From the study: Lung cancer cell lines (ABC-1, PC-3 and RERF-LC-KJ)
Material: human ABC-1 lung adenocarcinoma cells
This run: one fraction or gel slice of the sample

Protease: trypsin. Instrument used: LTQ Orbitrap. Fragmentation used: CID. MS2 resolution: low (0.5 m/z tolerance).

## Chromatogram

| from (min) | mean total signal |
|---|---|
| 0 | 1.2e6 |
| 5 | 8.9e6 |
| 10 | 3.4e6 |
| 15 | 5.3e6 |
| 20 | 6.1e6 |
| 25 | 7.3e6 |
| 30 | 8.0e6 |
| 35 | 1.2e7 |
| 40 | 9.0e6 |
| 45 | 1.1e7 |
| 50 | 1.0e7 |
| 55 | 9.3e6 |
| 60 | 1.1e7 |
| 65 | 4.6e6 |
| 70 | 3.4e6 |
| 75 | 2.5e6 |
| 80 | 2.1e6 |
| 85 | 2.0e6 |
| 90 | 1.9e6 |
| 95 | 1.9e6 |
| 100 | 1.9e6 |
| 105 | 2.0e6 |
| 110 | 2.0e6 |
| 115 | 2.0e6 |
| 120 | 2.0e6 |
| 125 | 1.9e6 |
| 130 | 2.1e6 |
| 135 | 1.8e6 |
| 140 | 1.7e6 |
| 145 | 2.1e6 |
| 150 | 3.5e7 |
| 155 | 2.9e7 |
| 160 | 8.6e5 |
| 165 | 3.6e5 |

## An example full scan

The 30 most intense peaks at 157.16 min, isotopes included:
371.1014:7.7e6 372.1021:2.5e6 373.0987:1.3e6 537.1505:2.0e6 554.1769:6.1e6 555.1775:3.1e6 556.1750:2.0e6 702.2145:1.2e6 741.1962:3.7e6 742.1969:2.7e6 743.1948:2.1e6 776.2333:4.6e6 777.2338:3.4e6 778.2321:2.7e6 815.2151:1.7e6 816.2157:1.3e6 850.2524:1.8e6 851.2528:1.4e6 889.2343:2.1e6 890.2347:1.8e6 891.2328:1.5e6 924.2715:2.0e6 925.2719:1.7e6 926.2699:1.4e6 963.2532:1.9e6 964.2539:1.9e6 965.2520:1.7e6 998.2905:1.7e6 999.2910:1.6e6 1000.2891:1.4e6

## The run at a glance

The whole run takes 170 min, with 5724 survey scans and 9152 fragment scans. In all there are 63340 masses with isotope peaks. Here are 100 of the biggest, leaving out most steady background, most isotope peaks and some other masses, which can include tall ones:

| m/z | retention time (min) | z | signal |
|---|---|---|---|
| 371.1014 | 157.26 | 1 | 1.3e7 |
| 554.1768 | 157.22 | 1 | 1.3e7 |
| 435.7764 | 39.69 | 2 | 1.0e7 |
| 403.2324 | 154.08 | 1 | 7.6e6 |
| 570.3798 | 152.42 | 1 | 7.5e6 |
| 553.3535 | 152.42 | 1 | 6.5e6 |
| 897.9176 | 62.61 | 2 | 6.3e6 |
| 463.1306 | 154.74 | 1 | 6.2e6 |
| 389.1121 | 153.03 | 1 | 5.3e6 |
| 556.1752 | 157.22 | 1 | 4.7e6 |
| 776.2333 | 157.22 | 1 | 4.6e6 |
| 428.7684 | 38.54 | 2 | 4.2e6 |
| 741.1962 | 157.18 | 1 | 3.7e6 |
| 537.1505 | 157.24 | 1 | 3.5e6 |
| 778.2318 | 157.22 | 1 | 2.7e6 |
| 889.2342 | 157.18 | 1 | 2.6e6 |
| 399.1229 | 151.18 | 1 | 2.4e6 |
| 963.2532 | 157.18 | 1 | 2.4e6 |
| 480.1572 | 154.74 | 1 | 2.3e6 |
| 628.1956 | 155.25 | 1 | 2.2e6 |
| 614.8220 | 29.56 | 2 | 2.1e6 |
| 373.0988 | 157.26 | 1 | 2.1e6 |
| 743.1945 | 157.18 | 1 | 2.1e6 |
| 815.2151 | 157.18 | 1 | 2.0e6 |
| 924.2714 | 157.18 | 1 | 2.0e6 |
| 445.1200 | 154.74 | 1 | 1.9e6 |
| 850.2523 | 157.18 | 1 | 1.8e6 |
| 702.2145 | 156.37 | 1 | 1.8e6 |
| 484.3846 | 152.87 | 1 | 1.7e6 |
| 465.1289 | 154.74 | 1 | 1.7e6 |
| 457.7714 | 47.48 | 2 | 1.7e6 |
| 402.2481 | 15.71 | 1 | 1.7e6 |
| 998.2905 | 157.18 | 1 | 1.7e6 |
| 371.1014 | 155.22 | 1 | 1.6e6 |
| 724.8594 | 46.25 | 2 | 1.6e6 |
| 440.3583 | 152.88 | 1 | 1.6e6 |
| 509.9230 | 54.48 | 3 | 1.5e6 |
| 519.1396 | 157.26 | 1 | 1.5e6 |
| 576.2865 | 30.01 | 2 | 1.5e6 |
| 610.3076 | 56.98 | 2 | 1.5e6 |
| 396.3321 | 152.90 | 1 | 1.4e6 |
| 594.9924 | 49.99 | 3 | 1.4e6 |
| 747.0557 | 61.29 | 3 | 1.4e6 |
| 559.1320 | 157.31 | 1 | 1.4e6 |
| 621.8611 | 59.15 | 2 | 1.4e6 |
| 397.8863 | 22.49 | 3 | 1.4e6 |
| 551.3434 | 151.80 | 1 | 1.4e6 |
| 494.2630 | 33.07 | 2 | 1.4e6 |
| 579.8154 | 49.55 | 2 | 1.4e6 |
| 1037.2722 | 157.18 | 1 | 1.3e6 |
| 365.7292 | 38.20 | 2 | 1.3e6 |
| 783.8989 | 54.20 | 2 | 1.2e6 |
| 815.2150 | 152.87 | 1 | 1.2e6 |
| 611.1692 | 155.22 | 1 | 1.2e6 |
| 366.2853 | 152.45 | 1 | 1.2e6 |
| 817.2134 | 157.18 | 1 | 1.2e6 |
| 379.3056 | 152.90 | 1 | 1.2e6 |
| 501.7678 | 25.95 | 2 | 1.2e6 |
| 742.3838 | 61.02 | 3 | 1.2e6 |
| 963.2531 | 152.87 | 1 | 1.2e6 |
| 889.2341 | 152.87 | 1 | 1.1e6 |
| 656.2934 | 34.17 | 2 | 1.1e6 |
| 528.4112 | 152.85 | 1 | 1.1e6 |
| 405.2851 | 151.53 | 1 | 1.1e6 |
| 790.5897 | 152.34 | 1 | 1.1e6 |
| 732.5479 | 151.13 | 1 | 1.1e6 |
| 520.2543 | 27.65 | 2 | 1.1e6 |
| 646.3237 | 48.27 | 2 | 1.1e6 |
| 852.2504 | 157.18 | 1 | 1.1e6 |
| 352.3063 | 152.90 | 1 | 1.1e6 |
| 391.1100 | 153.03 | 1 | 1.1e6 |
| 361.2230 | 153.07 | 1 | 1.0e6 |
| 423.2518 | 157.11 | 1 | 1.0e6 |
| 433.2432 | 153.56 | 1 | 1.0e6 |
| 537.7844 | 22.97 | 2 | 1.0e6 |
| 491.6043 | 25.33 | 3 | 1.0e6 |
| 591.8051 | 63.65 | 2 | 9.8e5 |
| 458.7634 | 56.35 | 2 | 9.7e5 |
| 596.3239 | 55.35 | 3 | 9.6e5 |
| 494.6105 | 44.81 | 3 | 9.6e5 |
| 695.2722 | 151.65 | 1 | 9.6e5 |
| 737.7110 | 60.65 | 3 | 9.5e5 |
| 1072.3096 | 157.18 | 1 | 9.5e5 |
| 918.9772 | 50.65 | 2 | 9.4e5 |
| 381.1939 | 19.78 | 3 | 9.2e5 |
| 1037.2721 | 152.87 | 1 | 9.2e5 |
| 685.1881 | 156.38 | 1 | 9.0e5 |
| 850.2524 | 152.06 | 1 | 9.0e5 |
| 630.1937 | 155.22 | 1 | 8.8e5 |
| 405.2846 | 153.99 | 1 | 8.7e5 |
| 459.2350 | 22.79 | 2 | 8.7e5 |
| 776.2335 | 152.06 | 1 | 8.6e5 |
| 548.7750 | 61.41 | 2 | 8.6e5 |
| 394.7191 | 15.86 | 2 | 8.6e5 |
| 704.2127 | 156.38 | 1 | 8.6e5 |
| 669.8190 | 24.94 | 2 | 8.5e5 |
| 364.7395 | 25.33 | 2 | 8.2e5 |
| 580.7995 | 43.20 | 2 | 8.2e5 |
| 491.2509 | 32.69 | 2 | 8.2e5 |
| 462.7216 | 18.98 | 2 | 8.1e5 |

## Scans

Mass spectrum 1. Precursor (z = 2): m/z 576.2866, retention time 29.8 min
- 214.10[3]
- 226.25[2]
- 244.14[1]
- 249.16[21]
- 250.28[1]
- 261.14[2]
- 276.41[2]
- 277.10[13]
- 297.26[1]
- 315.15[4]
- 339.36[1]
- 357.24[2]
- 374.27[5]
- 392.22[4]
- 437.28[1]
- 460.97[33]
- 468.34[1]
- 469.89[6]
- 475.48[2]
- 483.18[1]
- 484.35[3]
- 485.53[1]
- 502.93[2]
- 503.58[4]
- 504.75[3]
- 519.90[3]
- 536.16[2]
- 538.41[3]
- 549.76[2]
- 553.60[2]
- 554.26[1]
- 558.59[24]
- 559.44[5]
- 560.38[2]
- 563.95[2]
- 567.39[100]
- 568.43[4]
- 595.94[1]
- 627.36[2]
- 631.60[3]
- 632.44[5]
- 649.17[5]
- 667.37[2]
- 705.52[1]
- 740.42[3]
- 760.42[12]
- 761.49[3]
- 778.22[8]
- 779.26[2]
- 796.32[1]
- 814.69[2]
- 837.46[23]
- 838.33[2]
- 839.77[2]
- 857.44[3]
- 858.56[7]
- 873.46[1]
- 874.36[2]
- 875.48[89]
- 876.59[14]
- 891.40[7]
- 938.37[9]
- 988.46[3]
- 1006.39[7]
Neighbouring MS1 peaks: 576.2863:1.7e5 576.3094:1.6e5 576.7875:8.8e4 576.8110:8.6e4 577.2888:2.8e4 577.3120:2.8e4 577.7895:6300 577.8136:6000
Potential peptides:
1. YIDQEELNK [secure]
Protein: Heat shock protein HSP 90-beta (HSP90AB1, P08238) (or a close relative)
Fragment matches:
mz,ion
249.16,a2
261.14,y2
277.10,b2
392.22,b3
567.39,p-18^2
649.17,b5
760.42,y6
761.49,y6+i
778.22,b6
779.26,b6+i
857.44,y7-18
858.56,y7-17
875.48,y7
876.59,y7+i
891.40,b7

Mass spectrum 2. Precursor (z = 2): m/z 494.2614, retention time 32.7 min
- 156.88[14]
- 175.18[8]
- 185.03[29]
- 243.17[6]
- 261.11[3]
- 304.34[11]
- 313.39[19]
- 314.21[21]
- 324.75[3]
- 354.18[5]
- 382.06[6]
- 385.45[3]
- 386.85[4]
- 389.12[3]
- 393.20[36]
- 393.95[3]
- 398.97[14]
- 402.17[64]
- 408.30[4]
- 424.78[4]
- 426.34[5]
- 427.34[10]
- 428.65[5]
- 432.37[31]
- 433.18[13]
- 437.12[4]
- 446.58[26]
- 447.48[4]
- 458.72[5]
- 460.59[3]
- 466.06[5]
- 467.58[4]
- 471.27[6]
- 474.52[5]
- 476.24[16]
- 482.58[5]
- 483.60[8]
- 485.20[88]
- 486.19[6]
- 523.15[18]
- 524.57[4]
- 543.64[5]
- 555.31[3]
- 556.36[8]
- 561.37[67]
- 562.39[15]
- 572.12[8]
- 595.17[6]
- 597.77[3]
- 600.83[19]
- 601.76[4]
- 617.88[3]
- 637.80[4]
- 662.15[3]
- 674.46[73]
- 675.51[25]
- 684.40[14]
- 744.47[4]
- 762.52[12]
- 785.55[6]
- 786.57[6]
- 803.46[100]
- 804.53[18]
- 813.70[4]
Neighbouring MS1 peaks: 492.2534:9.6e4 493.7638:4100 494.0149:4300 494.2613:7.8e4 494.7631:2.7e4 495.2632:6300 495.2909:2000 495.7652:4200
Potential peptides:
1. ALELEQER [probable]
2. ALQLEEER [outside chance]
Protein: Moesin (MSN, P26038)
Fragment matches (best match):
mz,ion
175.18,y1
304.34,y2
314.21,b3
402.17,y6^2
427.34,b4
432.37,y3
485.20,p-18^2
556.36,b5
561.37,y4
562.39,y4+i
674.46,y5
675.51,y5+i
684.40,b6
803.46,y6
804.53,y6+i

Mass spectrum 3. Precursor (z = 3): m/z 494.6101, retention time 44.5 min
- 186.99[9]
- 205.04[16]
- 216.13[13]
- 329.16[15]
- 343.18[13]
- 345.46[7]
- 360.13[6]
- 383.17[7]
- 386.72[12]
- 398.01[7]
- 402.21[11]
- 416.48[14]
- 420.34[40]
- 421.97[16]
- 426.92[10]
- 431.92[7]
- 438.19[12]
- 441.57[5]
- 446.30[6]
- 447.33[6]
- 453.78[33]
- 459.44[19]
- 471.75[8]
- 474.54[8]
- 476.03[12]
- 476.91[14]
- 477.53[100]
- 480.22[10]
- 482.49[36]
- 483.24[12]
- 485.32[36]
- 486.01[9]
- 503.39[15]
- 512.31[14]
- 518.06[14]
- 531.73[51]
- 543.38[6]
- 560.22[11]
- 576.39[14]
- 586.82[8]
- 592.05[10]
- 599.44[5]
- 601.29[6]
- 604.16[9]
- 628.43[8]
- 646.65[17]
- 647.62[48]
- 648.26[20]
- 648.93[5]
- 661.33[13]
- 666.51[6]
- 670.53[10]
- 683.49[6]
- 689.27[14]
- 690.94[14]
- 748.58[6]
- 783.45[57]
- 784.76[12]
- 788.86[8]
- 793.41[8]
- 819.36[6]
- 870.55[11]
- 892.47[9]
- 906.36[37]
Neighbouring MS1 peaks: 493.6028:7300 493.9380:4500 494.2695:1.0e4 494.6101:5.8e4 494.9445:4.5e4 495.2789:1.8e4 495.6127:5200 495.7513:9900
Potential peptides:
1. SQIHDIVLVGGSTR [secure]
Protein: Heat shock cognate 71 kDa protein (HSPA8, P11142)
Fragment matches:
mz,ion
216.13,b2
329.16,b3
345.46,y7^2
402.21,y4-18
420.34,y4
453.78,b8^2
477.53,y5
503.39,b9^2
531.73,b10^2
560.22,b11^2
576.39,y6
604.16,b12^2
793.41,b7
906.36,b8

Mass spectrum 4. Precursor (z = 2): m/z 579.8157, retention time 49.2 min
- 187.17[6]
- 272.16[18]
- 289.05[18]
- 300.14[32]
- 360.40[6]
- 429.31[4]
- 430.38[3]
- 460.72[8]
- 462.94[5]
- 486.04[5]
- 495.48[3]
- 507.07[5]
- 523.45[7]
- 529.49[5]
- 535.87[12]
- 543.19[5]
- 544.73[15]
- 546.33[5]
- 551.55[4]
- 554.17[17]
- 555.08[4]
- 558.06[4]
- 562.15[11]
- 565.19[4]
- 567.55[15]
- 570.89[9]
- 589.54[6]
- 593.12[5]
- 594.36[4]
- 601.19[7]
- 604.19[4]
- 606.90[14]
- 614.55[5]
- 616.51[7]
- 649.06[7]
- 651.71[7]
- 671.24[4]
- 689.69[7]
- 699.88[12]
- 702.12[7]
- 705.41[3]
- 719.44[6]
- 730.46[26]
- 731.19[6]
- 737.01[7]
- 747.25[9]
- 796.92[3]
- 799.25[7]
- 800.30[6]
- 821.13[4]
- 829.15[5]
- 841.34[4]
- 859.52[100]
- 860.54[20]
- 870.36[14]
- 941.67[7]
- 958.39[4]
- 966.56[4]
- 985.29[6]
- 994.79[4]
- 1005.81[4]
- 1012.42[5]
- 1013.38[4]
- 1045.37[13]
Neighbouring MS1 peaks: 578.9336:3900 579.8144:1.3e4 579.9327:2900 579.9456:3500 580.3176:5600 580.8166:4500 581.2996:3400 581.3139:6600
Potential peptides:
1. LWEEQLAAAK [secure]
Protein: Glucosidase 2 subunit beta (PRKCSH, P14314)
Fragment matches:
mz,ion
272.16,a2 or y3-17
289.05,y3
300.14,b2
429.31,b3
570.89,p-18^2
601.19,y6
730.46,y7
799.25,b6
841.34,y8-18
859.52,y8
860.54,y8+i
870.36,b7
1012.42,b9
1013.38,b9+i
1045.37,y9

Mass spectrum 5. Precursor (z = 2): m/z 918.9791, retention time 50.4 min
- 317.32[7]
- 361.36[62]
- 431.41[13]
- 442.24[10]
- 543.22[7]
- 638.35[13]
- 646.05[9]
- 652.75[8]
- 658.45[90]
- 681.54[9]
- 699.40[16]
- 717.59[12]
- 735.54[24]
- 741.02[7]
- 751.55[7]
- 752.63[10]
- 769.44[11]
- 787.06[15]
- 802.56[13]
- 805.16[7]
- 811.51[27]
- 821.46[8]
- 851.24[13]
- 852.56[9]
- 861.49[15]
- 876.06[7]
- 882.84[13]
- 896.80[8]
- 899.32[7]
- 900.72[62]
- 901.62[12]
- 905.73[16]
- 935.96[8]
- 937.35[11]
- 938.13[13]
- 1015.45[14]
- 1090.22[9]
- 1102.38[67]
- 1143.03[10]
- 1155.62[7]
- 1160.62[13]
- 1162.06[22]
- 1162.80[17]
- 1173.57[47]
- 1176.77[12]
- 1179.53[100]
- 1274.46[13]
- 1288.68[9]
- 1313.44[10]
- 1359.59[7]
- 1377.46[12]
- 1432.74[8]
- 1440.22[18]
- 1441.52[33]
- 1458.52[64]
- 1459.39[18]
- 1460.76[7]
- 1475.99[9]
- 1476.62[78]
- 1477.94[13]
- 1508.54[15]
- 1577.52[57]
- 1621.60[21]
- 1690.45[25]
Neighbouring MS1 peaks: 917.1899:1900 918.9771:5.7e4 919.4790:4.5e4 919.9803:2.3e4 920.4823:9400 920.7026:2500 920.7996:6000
Potential peptides:
1. SQIFSTASDNQPTVTIK [secure]
Protein: Endoplasmic reticulum chaperone BiP (HSPA5, P11021)
Fragment matches:
mz,ion
361.36,y3
658.45,y6
681.54,y13^2
735.54,b7
769.44,y7-17
802.56,y15-18^2
805.16,b8-17
811.51,y15^2
900.72,y8
901.62,y8+i
937.35,b9
1015.45,y9
1102.38,y10
1155.62,y11-18
1173.57,y11
1179.53,b11
1274.46,y12
1359.59,b13-18
1377.46,b13
1458.52,b14-18
1459.39,b14-18+i
1476.62,b14
1508.54,y14
1577.52,b15
1621.60,y15

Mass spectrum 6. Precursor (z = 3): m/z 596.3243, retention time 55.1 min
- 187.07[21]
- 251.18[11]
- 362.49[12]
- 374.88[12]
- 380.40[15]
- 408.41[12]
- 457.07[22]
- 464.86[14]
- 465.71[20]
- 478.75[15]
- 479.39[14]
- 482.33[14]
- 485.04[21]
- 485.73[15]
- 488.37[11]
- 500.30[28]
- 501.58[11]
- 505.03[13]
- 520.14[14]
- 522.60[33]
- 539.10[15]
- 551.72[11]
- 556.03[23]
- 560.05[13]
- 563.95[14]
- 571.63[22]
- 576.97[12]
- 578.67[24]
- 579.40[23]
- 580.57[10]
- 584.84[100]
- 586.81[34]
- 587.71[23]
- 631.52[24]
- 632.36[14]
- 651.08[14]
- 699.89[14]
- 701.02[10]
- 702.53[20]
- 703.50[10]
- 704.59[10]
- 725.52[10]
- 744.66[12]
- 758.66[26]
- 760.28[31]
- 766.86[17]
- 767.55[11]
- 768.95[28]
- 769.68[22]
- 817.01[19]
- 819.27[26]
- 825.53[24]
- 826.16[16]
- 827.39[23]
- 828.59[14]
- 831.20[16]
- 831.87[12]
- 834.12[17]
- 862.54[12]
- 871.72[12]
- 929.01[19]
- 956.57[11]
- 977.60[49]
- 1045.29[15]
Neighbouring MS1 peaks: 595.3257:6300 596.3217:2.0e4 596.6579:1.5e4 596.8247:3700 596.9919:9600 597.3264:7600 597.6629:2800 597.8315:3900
Potential peptides:
1. HLEINPDHSIIETLR [secure]
Protein: Heat shock protein HSP 90-alpha (HSP90AA1, P07900)
Fragment matches:
mz,ion
251.18,b2
478.75,b8^2
485.04,y8^2
500.30,y4-18
522.60,b9^2
631.52,y5
699.89,b12^2
744.66,y6
768.95,y13^2
819.27,b7
825.53,y14^2
956.57,b8

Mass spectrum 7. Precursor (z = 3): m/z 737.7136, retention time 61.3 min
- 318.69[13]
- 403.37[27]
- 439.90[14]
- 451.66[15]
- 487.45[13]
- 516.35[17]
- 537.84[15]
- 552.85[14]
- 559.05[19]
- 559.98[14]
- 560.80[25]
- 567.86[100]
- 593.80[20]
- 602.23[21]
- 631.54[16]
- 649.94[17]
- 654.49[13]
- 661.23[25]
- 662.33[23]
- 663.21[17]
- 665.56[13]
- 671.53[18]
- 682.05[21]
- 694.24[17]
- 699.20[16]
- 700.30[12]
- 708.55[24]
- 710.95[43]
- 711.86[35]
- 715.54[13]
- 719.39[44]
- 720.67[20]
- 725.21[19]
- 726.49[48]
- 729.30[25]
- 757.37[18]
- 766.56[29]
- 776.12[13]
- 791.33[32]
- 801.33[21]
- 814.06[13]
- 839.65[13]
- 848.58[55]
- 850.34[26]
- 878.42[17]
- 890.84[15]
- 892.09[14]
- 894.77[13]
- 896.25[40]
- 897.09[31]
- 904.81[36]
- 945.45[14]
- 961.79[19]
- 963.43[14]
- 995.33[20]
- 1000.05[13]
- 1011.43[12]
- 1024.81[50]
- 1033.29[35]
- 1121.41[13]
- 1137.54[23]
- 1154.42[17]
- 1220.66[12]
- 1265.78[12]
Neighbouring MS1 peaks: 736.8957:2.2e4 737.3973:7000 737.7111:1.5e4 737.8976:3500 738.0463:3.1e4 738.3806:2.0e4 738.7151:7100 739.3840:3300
Potential peptides:
1. LGEHNIDVLEGNEQFINAAK [probable]
Protein: Trypsin (P00761, Sus scrofa), a common contaminant
Fragment matches:
mz,ion
403.37,y4
439.90,b8^2
516.35,y5
560.80,b10^2
710.95,b13^2
791.33,y7
848.58,b15^2
878.42,b8
904.81,b16^2
1033.29,b19^2
1220.66,y11

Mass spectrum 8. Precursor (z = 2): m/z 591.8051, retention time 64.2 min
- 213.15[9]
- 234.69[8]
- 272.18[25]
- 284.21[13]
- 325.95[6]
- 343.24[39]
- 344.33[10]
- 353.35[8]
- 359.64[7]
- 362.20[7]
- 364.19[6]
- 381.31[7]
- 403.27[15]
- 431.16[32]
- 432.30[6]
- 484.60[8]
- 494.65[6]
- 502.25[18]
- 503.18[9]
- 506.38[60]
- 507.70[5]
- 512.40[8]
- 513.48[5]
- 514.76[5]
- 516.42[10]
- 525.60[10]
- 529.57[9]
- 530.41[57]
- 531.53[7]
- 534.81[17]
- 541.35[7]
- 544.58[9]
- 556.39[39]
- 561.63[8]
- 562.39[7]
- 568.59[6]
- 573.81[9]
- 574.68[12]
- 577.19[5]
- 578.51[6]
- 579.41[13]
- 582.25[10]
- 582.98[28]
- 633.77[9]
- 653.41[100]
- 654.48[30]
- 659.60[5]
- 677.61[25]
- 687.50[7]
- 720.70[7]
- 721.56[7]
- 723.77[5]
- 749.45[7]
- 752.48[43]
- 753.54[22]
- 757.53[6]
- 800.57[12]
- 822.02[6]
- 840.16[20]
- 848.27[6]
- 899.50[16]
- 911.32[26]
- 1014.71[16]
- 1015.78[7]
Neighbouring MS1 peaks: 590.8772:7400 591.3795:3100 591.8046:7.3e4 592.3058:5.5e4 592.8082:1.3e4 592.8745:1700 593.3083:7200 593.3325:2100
Potential peptides:
1. APDFVFYAPR [secure]
Protein: Ezrin (EZR, P15311) (or a close relative)
Fragment matches:
mz,ion
272.18,y2
284.21,b3
343.24,y3
403.27,a4
431.16,b4
432.30,b4+i
506.38,y4
512.40,b5-18
530.41,b5
531.53,b5+i
556.39,y9^2
582.98,p-18^2
653.41,y5
654.48,y5+i
752.48,y6
753.54,y6+i
899.50,y7
911.32,b8
1014.71,y8
1015.78,y8+i

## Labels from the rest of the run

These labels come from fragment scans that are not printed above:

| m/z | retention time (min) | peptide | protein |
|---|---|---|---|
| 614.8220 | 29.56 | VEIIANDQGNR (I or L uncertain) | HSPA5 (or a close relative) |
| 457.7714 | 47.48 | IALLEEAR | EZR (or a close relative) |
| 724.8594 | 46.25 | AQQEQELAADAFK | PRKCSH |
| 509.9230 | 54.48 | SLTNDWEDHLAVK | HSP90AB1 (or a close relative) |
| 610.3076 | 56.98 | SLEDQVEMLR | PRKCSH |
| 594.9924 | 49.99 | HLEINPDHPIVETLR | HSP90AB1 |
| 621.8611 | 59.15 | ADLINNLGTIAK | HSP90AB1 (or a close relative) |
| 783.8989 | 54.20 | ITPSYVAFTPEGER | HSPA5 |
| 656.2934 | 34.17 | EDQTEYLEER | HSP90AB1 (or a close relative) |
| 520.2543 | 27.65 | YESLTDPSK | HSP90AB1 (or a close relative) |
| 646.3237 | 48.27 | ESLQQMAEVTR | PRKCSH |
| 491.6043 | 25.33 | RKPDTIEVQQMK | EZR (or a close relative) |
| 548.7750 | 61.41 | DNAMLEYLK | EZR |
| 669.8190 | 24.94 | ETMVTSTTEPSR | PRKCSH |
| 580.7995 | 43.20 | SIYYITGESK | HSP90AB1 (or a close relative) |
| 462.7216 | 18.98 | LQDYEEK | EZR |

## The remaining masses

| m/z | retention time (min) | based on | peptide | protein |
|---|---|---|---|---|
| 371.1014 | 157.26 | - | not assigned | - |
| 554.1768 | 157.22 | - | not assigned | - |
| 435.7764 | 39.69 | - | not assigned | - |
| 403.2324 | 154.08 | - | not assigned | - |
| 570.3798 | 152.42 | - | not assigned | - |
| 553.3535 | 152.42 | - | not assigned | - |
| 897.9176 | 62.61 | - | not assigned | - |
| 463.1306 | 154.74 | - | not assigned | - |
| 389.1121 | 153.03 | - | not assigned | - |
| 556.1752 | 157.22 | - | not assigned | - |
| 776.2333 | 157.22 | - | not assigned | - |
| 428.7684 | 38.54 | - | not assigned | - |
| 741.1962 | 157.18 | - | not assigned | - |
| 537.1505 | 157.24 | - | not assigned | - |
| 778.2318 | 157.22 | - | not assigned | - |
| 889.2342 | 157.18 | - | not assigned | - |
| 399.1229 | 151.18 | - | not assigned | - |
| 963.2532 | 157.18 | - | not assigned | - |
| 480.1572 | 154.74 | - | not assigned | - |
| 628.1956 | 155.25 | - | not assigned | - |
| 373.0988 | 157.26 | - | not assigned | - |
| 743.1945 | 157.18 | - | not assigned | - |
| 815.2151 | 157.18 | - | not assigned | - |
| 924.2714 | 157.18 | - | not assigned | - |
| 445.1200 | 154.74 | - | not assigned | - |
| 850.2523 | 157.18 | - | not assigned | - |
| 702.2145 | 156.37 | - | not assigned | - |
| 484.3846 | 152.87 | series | probably a PEG-type polymer or detergent, one of a series 44.026 Da apart in neutral mass | - |
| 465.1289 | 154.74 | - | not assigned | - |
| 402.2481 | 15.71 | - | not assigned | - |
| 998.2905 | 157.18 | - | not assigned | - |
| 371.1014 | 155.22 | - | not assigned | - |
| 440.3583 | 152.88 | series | probably a PEG-type polymer or detergent, one of a series 44.026 Da apart in neutral mass | - |
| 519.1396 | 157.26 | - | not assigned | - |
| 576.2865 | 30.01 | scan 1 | YIDQEELNK | HSP90AB1 (or a close relative) |
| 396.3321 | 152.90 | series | probably a PEG-type polymer or detergent, one of a series 44.026 Da apart in neutral mass | - |
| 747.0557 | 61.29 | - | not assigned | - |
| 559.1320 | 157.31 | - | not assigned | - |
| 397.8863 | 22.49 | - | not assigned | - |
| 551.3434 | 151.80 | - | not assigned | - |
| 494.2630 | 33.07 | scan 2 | ALELEQER | MSN |
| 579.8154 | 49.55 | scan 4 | LWEEQLAAAK | PRKCSH |
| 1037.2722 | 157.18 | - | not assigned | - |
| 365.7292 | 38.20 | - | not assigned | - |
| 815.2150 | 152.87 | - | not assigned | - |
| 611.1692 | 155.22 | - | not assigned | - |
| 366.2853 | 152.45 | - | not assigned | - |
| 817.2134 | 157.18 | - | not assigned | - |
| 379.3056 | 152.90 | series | probably a PEG-type polymer or detergent, one of a series 44.026 Da apart in neutral mass | - |
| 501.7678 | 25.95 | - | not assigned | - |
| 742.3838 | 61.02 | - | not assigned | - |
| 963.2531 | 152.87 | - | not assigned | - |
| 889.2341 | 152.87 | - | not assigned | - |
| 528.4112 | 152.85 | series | probably a PEG-type polymer or detergent, one of a series 44.026 Da apart in neutral mass | - |
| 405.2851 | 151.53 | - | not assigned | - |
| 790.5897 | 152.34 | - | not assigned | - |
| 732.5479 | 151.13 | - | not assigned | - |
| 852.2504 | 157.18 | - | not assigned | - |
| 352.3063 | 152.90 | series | probably a PEG-type polymer or detergent, one of a series 44.026 Da apart in neutral mass | - |
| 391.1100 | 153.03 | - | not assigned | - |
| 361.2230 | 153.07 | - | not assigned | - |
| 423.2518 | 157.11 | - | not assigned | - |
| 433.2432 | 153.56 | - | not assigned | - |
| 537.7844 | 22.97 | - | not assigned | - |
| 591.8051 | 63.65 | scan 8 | APDFVFYAPR | EZR (or a close relative) |
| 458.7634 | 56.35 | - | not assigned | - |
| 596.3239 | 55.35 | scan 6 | HLEINPDHSIIETLR | HSP90AA1 |
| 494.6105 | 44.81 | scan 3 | SQIHDIVLVGGSTR | HSPA8 |
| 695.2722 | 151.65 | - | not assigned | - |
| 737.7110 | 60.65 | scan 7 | LGEHNIDVLEGNEQFINAAK | Trypsin (P00761) of Sus scrofa, a contaminant |
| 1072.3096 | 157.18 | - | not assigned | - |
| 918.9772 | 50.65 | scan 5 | SQIFSTASDNQPTVTIK | HSPA5 |
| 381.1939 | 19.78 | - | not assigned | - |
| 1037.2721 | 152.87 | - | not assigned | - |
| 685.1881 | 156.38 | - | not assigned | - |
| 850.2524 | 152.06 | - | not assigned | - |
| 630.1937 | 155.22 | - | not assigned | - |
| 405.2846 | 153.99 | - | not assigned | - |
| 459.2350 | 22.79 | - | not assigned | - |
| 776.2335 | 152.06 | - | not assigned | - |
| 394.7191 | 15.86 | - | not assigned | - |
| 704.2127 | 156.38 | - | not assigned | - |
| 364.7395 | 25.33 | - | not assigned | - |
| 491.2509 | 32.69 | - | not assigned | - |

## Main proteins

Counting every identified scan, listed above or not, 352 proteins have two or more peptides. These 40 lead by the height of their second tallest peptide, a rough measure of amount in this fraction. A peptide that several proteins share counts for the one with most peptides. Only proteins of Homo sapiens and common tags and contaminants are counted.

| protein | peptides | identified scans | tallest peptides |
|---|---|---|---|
| Endoplasmic reticulum chaperone BiP (HSPA5, P11021) | 33 | 69 | 2.1e6 1.7e6 1.4e6 |
| Heat shock protein HSP 90-beta (HSP90AB1, P08238) | 31 | 64 | 2.1e6 1.5e6 1.5e6 |
| Glucosidase 2 subunit beta (PRKCSH, P14314) | 16 | 39 | 1.6e6 1.5e6 1.4e6 |
| Ezrin (EZR, P15311) | 22 | 46 | 1.7e6 1.2e6 1.0e6 |
| Trypsin (P00761, Sus scrofa), a common contaminant | 9 | 20 | 7.6e6 1.1e6 9.5e5 |
| Heat shock cognate 71 kDa protein (HSPA8, P11142) | 22 | 43 | 1.3e6 9.6e5 9.5e5 |
| Heat shock protein HSP 90-alpha (HSP90AA1, P07900) | 15 | 26 | 9.6e5 6.6e5 4.7e5 |
| Prelamin-A/C (LMNA, P02545) | 30 | 37 | 4.8e5 4.6e5 3.6e5 |
| Elongation factor 1-alpha 1 (EEF1A1, P68104) (or a close relative) | 10 | 12 | 4.6e5 4.3e5 3.0e5 |
| X-ray repair cross-complementing protein 5 (XRCC5, P13010) | 13 | 14 | 4.4e5 3.9e5 3.4e5 |
| Far upstream element-binding protein 2 (KHSRP, Q92945) | 25 | 34 | 4.0e5 3.6e5 3.3e5 |
| Protein disulfide-isomerase A4 (PDIA4, P13667) | 22 | 33 | 3.7e5 3.4e5 3.0e5 |
| Heat shock 70 kDa protein 1A (HSPA1A, P0DMV8) | 16 | 23 | 3.7e5 3.4e5 3.2e5 |
| Stress-70 protein, mitochondrial (HSPA9, P38646) | 26 | 31 | 3.5e5 3.2e5 2.3e5 |
| Actin, cytoplasmic 1 (ACTB, P60709) (or a close relative) | 11 | 15 | 3.4e5 3.1e5 2.8e5 |
| Calnexin (CANX, P27824) | 17 | 18 | 2.9e5 2.9e5 1.6e5 |
| Interleukin enhancer-binding factor 3 (ILF3, Q12906) | 20 | 25 | 3.4e5 2.8e5 2.6e5 |
| MICOS complex subunit MIC60 (IMMT, Q16891) | 24 | 30 | 2.3e5 2.3e5 2.2e5 |
| Protein Niban 2 (NIBAN2, Q96TA1) | 16 | 19 | 3.1e5 2.3e5 1.7e5 |
| Heterogeneous nuclear ribonucleoprotein M (HNRNPM, P52272) | 33 | 44 | 2.6e5 2.2e5 2.1e5 |
| Src substrate cortactin (CTTN, Q14247) | 19 | 24 | 2.4e5 2.2e5 2.2e5 |
| Radixin (RDX, P35241) | 10 | 12 | 2.6e5 2.2e5 1.7e5 |
| Threonine--tRNA ligase 1, cytoplasmic (TARS1, P26639) | 20 | 24 | 2.3e5 2.1e5 1.9e5 |
| Glutamine--fructose-6-phosphate aminotransferase [isomerizing] 1 (GFPT1, Q06210) | 24 | 28 | 2.1e5 2.0e5 1.7e5 |
| Transketolase (TKT, P29401) | 9 | 9 | 2.3e5 2.0e5 1.8e5 |
| Importin subunit beta-1 (KPNB1, Q14974) | 14 | 16 | 2.0e5 1.9e5 1.2e5 |
| X-ray repair cross-complementing protein 6 (XRCC6, P12956) | 13 | 16 | 2.8e5 1.9e5 1.5e5 |
| ATP-dependent RNA helicase DDX1 (DDX1, Q92499) | 16 | 17 | 2.1e5 1.8e5 1.8e5 |
| Junction plakoglobin (JUP, P14923) | 20 | 23 | 1.9e5 1.7e5 1.5e5 |
| Aconitate hydratase, mitochondrial (ACO2, Q99798) | 19 | 22 | 1.8e5 1.7e5 1.6e5 |
| Nucleolin (NCL, P19338) | 17 | 17 | 2.3e5 1.7e5 1.6e5 |
| Epidermal growth factor receptor kinase substrate 8-like protein 2 (EPS8L2, Q9H6S3) | 14 | 14 | 2.0e5 1.7e5 1.2e5 |
| Glycine--tRNA ligase (GARS1, P41250) | 12 | 12 | 1.8e5 1.7e5 1.6e5 |
| Specifically androgen-regulated gene protein (SARG, Q9BW04) | 20 | 25 | 1.7e5 1.6e5 1.5e5 |
| Moesin (MSN, P26038) | 15 | 17 | 1.4e6 1.6e5 1.5e5 |
| Alpha-actinin-4 (ACTN4, O43707) | 33 | 36 | 1.6e5 1.5e5 1.5e5 |
| Keratin, type II cytoskeletal 7 (KRT7, P08729) | 16 | 18 | 1.6e5 1.5e5 1.5e5 |
| Ribosomal protein S6 kinase alpha-3 (RPS6KA3, P51812) | 14 | 14 | 2.1e5 1.5e5 1.1e5 |
| Elongation factor 2 (EEF2, P13639) | 15 | 15 | 1.9e5 1.4e5 1.2e5 |
| Eukaryotic peptide chain release factor GTP-binding subunit ERF3A (GSPT1, P15170) | 7 | 8 | 1.7e5 1.4e5 1.0e5 |